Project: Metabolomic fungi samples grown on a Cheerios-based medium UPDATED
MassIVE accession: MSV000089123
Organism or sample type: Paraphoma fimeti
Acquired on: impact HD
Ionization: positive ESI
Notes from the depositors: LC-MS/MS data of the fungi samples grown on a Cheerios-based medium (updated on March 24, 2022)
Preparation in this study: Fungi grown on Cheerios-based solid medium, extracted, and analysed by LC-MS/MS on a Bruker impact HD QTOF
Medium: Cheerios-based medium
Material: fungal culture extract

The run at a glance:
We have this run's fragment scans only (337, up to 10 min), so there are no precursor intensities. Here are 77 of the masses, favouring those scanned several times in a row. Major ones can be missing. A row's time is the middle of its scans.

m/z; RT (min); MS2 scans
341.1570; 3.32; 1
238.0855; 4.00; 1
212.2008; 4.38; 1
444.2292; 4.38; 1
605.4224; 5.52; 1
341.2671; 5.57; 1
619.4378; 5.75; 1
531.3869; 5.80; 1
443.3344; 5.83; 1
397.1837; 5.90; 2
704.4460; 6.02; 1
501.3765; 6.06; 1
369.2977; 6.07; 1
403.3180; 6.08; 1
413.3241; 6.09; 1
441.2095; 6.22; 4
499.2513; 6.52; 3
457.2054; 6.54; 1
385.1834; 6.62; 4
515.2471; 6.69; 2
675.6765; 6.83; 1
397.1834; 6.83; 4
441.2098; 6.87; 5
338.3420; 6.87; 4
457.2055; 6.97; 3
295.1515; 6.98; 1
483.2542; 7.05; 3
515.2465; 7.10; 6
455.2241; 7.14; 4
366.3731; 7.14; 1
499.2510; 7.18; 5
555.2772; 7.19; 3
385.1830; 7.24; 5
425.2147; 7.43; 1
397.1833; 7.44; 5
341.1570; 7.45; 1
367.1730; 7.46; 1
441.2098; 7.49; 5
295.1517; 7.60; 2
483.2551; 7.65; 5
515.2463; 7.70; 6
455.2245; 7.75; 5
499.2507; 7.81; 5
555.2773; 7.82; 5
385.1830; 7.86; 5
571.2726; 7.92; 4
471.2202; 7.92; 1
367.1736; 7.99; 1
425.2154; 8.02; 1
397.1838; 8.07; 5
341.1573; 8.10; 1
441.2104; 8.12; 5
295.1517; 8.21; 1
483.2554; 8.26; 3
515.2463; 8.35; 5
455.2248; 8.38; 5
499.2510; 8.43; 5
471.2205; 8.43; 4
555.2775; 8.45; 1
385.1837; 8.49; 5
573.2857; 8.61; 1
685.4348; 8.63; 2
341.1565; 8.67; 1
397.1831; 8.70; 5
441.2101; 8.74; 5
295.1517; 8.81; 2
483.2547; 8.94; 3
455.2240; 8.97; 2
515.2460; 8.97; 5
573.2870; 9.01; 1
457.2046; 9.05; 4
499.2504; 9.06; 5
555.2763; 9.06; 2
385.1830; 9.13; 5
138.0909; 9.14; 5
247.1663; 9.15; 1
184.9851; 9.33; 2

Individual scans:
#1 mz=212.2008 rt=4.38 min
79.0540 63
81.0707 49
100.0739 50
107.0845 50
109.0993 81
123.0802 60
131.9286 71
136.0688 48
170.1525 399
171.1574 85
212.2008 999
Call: Ion C13H26NO+, likely [M+H]+ of C13H25NO; structure open.
Peak assignments:
212.2008: precursor
170.1525: C10H20NO+
107.0845: C8H11+
81.0707: C6H9+
79.0540: C6H7+
Possible structures for C13H25NO [M+H]+ (probability):
46% N-Ethyl-4-menthane-3-carboxamide, CCNC(=O)C1CC(C)CCC1C(C)C
54% something else

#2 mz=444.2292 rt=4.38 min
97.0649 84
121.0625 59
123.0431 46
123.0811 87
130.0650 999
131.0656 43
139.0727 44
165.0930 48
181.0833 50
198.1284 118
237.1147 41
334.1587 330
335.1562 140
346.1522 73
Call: Likely Puberulin, C=CC(C)(C)C12CC3C(=O)NC(Cc4ccccc4)C(=O)N3C1N(C(C)=O)c1ccccc12 or a close isomer (C27H29N3O3, [M+H]+).
Peak assignments:
346.1522: C21H20N3O2+
334.1587: C25H20N+
198.1284: C14H16N+
130.0650: C9H8N+
123.0811: C8H11O+
97.0649: C6H9O+

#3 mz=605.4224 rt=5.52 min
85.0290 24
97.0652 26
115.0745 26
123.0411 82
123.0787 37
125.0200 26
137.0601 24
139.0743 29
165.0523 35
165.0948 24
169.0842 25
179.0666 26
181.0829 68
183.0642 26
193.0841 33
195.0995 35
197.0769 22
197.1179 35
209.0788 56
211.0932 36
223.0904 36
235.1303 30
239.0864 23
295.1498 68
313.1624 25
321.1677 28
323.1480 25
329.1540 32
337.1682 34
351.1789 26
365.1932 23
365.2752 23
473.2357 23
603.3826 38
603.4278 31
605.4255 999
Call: [M+Na]+ of C30H62O10; a weak lead is Polidocanol, CCCCCCCCCCCCOCCOCCOCCOCCOCCOCCOCCOCCOCCO or something close to it. This ion alone may not settle the call.
Peak assignments:
605.4255: precursor
197.1179: C11H17O3+
139.0743: C8H11O2+
123.0787: C6H12NaO+
115.0745: C6H11O2+
97.0652: C6H9O+
85.0290: C4H5O2+

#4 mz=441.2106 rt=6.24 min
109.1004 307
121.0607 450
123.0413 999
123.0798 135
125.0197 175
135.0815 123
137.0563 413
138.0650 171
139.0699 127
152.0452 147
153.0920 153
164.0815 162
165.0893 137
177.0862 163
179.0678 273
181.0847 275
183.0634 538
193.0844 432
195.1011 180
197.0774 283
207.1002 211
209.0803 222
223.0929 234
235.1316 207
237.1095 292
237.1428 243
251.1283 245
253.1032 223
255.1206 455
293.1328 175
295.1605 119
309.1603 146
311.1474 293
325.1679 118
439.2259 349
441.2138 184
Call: Ion C20H34NaO9+, likely [M+Na]+ of C20H34O9; structure open. A better scan would help confirm this.
Peak assignments:
441.2138: precursor
253.1032: C11H18NaO5+
251.1283: C14H19O4+
165.0893: C8H14NaO2+
125.0197: C4H6NaO3+
123.0798: C8H11O+
109.1004: C8H13+

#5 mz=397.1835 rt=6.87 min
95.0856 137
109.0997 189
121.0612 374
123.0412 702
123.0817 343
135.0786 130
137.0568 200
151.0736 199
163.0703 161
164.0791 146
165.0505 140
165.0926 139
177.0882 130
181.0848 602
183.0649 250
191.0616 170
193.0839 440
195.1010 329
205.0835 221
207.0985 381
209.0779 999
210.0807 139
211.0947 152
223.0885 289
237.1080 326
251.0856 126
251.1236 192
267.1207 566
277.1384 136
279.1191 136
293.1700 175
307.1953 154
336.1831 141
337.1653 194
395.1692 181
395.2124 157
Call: Ion C18H30NaO8+, likely [M+Na]+ of C18H30O8; structure open. A better scan would help confirm this.
Peak assignments:
337.1653: C18H25O6+
293.1700: C15H26NaO4+
279.1191: C13H20NaO5+
277.1384: C14H22NaO4+
251.1236: C12H20NaO4+
207.0985: C10H16NaO3+
205.0835: C10H14NaO3+
151.0736: C7H12NaO2+
135.0786: C7H12NaO+
95.0856: C7H11+

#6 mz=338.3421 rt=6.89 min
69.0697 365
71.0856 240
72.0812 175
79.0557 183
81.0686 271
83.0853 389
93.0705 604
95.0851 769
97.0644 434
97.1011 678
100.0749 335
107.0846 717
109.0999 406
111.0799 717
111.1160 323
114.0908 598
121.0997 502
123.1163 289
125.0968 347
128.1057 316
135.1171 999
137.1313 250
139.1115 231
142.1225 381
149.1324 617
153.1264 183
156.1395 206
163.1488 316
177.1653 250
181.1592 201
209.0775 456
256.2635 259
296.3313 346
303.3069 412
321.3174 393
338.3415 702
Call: [M+H]+ of C22H43NO. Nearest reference: FA 22:1 amide; the fit is partial. (fatty acid amide).
Peak assignments:
338.3415: precursor
181.1592: C12H21O+
163.1488: C12H19+
153.1264: C10H17O+
149.1324: C11H17+
142.1225: C8H16NO+
139.1115: C9H15O+
137.1313: C10H17+
135.1171: C10H15+
128.1057: C7H14NO+
125.0968: C8H13O+
123.1163: C9H15+
121.0997: C9H13+
114.0908: C6H12NO+
111.1160: C8H15+
111.0799: C7H11O+
109.0999: C8H13+
107.0846: C8H11+
100.0749: C5H10NO+
97.1011: C7H13+
97.0644: C6H9O+
95.0851: C7H11+
93.0705: C7H9+
83.0853: C6H11+
81.0686: C6H9+
71.0856: C5H11+
69.0697: C5H9+

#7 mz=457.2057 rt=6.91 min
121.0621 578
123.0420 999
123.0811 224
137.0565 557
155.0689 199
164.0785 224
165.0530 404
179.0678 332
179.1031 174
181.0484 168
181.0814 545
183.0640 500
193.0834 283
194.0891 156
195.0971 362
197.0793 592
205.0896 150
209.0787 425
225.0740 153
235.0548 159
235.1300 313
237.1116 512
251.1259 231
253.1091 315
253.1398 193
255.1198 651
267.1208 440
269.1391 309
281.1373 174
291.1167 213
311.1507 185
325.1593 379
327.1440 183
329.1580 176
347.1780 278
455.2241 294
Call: Ion C20H34NaO10+, likely [M+Na]+ of C20H34O10; structure open.
Peak assignments:
327.1440: C16H23O7+
325.1593: C15H26NaO6+
269.1391: C14H21O5+
253.1398: C12H22NaO4+
181.0484: C9H9O4+
179.1031: C9H16NaO2+
155.0689: C8H11O3+
123.0811: C8H11O+

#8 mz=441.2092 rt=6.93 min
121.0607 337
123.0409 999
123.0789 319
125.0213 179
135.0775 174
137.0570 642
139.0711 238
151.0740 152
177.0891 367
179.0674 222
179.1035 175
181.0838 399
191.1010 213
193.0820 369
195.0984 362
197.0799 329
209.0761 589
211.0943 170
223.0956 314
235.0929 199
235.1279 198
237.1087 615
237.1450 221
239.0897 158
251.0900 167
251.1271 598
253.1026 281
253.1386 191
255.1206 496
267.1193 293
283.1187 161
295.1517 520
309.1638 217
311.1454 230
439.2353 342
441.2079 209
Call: Ion C20H34NaO9+, likely [M+Na]+ of C20H34O9; structure open.
Peak assignments:
441.2079: precursor
311.1454: C14H24NaO6+
283.1187: C14H19O6+
253.1386: C12H22NaO4+
253.1026: C11H18NaO5+
251.1271: C14H19O4+
251.0900: C11H16NaO5+
237.1450: C12H22NaO3+
235.0929: C11H16NaO4+
211.0943: C9H16NaO4+
179.1035: C9H16NaO2+
151.0740: C9H11O2+
135.0775: C7H12NaO+
125.0213: C4H6NaO3+
123.0789: C6H12NaO+

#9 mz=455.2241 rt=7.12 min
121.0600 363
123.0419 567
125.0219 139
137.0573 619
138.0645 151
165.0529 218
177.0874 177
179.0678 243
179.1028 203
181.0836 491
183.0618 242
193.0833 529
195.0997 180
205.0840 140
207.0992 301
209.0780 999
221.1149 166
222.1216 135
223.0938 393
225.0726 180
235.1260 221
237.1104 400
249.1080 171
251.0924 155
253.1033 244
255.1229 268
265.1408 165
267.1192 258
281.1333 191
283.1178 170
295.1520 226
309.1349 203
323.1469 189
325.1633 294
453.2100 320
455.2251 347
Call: Ion C21H36NaO9+, likely [M+Na]+ of C21H36O9; structure open. A better scan would help confirm this.
Peak assignments:
455.2251: precursor
323.1469: C15H24NaO6+
283.1178: C14H19O6+
281.1333: C13H22NaO5+
253.1033: C11H18NaO5+
249.1080: C12H18NaO4+
225.0726: C9H14NaO5+
221.1149: C11H18NaO3+
207.0992: C10H16NaO3+
179.1028: C9H16NaO2+

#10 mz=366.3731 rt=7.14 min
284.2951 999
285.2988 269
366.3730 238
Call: Ion C24H48NO+, likely [M+H]+ of C24H47NO; structure open. A better scan would help confirm this.
Peak assignments:
366.3730: precursor
284.2951: C18H38NO+
Possible structures for C24H47NO [M+H]+ (probability):
33% N-cyclohexyloctadecanamide, CCCCCCCCCCCCCCCCCC(=O)NC1CCCCC1
67% something else

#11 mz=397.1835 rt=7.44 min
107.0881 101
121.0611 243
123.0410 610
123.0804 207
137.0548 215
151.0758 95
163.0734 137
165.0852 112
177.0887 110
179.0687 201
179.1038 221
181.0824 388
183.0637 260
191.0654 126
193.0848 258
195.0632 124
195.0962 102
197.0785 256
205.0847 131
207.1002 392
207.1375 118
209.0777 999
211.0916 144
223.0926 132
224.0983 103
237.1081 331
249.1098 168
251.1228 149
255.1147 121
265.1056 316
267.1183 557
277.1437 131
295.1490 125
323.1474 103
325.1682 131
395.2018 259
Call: Ion C18H30NaO8+, likely [M+Na]+ of C18H30O8; structure open. A better scan would help confirm this.
Peak assignments:
277.1437: C16H21O4+
265.1056: C12H18NaO5+
249.1098: C12H18NaO4+
207.1375: C13H19O2+
205.0847: C12H13O3+
195.0632: C8H12NaO4+
179.1038: C9H16NaO2+
151.0758: C9H11O2+
123.0804: C8H11O+

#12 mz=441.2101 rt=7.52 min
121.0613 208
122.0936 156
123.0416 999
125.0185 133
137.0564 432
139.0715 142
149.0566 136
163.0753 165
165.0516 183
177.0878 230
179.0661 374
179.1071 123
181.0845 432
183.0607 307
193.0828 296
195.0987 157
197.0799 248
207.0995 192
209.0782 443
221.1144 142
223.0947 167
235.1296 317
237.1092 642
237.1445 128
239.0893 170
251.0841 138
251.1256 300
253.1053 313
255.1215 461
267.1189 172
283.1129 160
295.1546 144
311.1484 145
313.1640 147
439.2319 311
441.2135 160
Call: Ion C20H34NaO9+, likely [M+Na]+ of C20H34O9; structure open. A better scan would help confirm this.
Peak assignments:
441.2135: precursor
313.1640: C16H25O6+
311.1484: C16H23O6+
283.1129: C12H20NaO6+
237.1445: C12H22NaO3+
221.1144: C11H18NaO3+
207.0995: C10H16NaO3+
179.1071: C11H15O2+
149.0566: C7H10NaO2+
139.0715: C6H12NaO2+

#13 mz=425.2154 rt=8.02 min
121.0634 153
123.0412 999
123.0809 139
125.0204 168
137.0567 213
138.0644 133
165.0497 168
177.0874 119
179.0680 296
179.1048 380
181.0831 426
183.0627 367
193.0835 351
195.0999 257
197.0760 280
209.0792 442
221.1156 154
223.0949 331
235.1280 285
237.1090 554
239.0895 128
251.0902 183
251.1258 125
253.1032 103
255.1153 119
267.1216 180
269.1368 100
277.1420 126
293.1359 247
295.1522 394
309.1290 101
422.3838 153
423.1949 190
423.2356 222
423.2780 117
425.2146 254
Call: Ion C20H34NaO8+, likely [M+Na]+ of C20H34O8; structure open.
Peak assignments:
425.2146: precursor
309.1290: C14H22NaO6+
293.1359: C14H22NaO5+
277.1420: C14H22NaO4+
253.1032: C11H18NaO5+
251.0902: C11H16NaO5+
179.1048: C9H16NaO2+
125.0204: C4H6NaO3+
123.0809: C8H11O+

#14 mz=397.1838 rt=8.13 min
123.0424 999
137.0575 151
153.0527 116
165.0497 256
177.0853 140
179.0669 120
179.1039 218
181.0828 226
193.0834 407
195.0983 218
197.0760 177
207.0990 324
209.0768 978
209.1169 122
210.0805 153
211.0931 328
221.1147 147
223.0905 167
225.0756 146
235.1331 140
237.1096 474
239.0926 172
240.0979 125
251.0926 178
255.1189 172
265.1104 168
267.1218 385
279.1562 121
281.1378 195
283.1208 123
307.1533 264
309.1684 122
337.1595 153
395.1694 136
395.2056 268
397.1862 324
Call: Ion C18H30NaO8+, likely [M+Na]+ of C18H30O8; structure open. A better scan would help confirm this.
Peak assignments:
397.1862: precursor
337.1595: C16H26NaO6+
281.1378: C15H21O5+
279.1562: C14H24NaO4+
239.0926: C12H15O5+
225.0756: C11H13O5+
221.1147: C11H18NaO3+
211.0931: C9H16NaO4+
209.1169: C12H17O3+
207.0990: C10H16NaO3+
179.1039: C9H16NaO2+
153.0527: C6H10NaO3+

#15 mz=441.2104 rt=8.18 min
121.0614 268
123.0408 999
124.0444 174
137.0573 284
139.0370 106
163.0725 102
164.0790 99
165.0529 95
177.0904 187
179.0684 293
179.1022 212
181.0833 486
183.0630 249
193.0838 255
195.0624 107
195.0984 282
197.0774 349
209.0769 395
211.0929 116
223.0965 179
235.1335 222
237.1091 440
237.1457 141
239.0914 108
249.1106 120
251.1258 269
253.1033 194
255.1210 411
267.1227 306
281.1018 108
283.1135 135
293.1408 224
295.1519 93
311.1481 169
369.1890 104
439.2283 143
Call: Ion C20H34NaO9+, likely [M+Na]+ of C20H34O9; structure open. A better scan would help confirm this.
Peak assignments:
283.1135: C12H20NaO6+
253.1033: C11H18NaO5+
249.1106: C12H18NaO4+
239.0914: C12H15O5+
237.1457: C12H22NaO3+
211.0929: C9H16NaO4+
195.0624: C8H12NaO4+
139.0370: C5H8NaO3+

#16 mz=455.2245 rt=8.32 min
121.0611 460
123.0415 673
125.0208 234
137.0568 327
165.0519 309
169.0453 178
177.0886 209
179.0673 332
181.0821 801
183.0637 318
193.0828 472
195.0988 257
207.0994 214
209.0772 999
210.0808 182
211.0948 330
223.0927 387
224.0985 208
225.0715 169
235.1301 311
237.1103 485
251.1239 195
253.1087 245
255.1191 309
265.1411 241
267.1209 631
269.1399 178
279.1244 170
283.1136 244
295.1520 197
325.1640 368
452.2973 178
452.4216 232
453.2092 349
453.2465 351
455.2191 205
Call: Ion C21H36NaO9+, likely [M+Na]+ of C21H36O9; structure open. A better scan would help confirm this.
Peak assignments:
455.2191: precursor
325.1640: C17H25O6+
283.1136: C12H20NaO6+
251.1239: C12H20NaO4+
225.0715: C9H14NaO5+
207.0994: C10H16NaO3+
125.0208: C4H6NaO3+

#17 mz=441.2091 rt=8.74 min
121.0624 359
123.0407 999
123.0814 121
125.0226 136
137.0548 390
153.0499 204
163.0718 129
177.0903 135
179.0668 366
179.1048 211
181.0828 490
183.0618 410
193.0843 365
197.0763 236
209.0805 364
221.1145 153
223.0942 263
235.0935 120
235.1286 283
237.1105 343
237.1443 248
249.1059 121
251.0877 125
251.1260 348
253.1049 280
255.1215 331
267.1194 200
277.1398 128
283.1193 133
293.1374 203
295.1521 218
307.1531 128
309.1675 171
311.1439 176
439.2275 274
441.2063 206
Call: Ion C20H34NaO9+, likely [M+Na]+ of C20H34O9; structure open. A better scan would help confirm this.
Peak assignments:
441.2063: precursor
311.1439: C14H24NaO6+
309.1675: C15H26NaO5+
293.1374: C14H22NaO5+
277.1398: C14H22NaO4+
251.0877: C11H16NaO5+
237.1443: C12H22NaO3+
235.0935: C11H16NaO4+
221.1145: C11H18NaO3+
179.1048: C9H16NaO2+
125.0226: C6H5O3+
123.0814: C8H11O+

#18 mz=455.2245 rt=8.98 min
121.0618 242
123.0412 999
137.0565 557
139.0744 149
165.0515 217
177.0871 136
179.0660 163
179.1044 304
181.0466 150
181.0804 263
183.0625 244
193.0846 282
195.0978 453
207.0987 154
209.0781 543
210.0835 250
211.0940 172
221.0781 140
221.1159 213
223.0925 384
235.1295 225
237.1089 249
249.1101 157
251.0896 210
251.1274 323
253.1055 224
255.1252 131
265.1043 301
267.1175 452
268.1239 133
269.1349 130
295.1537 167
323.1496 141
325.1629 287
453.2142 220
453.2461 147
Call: Ion C21H36NaO9+, likely [M+Na]+ of C21H36O9; structure open. A better scan would help confirm this.
Peak assignments:
269.1349: C12H22NaO5+
265.1043: C12H18NaO5+
251.1274: C14H19O4+
251.0896: C11H16NaO5+
221.0781: C10H14NaO4+
211.0940: C9H16NaO4+
207.0987: C10H16NaO3+
181.0466: C7H10NaO4+
179.1044: C9H16NaO2+
139.0744: C8H11O2+

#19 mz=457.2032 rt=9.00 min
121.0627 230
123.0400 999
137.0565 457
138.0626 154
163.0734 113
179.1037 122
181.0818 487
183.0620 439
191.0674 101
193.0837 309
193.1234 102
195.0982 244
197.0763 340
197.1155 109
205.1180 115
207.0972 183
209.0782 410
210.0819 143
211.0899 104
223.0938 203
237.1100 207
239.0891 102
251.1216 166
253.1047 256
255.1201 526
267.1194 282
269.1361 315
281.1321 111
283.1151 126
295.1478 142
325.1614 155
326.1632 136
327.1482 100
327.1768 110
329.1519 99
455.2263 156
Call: Ion C20H34NaO10+, likely [M+Na]+ of C20H34O10; structure open. A better scan would help confirm this.
Peak assignments:
327.1768: C15H28NaO6+
325.1614: C15H26NaO6+
207.0972: C10H16NaO3+
205.1180: C11H18NaO2+
191.0674: C9H12NaO3+
179.1037: C9H16NaO2+

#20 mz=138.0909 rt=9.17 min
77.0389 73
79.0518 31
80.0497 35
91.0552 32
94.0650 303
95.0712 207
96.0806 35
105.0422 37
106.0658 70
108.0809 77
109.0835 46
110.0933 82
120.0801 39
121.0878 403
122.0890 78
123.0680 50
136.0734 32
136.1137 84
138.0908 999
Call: Ion C8H12NO+, likely [M+H]+ of C8H11NO; structure open.
Peak assignments:
138.0908: precursor
123.0680: C7H9NO+•
121.0878: C8H11N+•
120.0801: C8H10N+
108.0809: C7H10N+
106.0658: C7H8N+
96.0806: C6H10N+
94.0650: C6H8N+
91.0552: C7H7+
80.0497: C5H6N+
77.0389: C6H5+

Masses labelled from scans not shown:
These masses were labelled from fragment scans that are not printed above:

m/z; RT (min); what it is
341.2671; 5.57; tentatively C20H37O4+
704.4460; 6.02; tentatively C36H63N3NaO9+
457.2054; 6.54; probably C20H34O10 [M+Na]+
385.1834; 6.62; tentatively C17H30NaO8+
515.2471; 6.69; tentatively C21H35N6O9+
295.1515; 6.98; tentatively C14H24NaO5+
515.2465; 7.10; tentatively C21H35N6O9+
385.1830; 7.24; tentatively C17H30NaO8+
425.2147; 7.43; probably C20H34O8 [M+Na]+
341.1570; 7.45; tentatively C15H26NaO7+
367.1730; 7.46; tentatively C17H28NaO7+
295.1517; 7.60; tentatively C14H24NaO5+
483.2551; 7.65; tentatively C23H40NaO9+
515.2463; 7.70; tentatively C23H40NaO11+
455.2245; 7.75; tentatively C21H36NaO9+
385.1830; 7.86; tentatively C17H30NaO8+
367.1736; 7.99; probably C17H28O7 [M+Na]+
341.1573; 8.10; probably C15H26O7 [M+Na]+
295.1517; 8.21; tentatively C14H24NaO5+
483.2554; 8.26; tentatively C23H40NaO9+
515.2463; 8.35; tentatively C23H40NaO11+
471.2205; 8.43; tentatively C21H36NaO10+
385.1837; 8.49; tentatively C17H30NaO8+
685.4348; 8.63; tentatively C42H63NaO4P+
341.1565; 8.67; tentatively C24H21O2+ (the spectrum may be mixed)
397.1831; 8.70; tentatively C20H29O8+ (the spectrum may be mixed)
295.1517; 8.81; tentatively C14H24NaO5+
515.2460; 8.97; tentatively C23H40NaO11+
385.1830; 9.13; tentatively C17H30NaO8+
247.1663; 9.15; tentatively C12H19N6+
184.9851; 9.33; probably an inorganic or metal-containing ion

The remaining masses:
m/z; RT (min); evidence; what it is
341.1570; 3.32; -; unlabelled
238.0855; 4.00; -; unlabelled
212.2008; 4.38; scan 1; probably C13H25NO [M+H]+
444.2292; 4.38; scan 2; likely Puberulin or an isomer, C27H29N3O3 [M+H]+
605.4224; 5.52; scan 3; tentatively Polidocanol or an isomer, C30H62O10 [M+Na]+, usually a lab contaminant
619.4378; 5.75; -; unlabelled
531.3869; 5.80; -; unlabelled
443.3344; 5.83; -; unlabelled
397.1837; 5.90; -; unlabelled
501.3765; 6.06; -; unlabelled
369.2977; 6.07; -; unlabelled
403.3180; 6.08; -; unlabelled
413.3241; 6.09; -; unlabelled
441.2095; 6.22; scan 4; probably C20H34O9 [M+Na]+
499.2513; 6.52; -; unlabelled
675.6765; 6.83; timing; probably [2M+H]+ of the molecule that gives 338.3420 (tentatively FA 22:1 amide or an isomer), usually a lab contaminant
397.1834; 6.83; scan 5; probably C18H30O8 [M+Na]+
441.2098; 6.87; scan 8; probably C20H34O9 [M+Na]+
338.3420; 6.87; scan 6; tentatively FA 22:1 amide or an isomer, C22H43NO [M+H]+, usually a lab contaminant
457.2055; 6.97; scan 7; probably C20H34O10 [M+Na]+
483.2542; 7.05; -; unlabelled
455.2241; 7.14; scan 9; probably C21H36O9 [M+Na]+
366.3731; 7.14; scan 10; probably C24H47NO [M+H]+
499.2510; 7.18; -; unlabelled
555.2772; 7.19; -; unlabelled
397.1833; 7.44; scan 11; probably C18H30O8 [M+Na]+
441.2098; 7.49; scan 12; probably C20H34O9 [M+Na]+
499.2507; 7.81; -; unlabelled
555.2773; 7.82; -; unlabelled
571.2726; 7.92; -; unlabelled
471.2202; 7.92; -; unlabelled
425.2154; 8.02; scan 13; probably C20H34O8 [M+Na]+
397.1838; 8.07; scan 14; probably C18H30O8 [M+Na]+
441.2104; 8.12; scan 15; probably C20H34O9 [M+Na]+
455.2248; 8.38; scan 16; probably C21H36O9 [M+Na]+
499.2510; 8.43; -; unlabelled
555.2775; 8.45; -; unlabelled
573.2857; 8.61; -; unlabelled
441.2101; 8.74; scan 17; probably C20H34O9 [M+Na]+
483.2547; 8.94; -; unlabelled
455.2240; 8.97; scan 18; probably C21H36O9 [M+Na]+
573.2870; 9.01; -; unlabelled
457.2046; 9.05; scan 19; probably C20H34O10 [M+Na]+
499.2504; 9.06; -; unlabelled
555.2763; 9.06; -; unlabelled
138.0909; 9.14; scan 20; probably C8H11NO [M+H]+

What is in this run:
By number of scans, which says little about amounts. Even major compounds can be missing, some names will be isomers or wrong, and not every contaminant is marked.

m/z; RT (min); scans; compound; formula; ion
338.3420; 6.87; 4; tentatively FA 22:1 amide or an isomer, usually a lab contaminant; C22H43NO; [M+H]+
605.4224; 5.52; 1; tentatively Polidocanol or an isomer, usually a lab contaminant; C30H62O10; [M+Na]+
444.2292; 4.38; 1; likely Puberulin or an isomer; C27H29N3O3; [M+H]+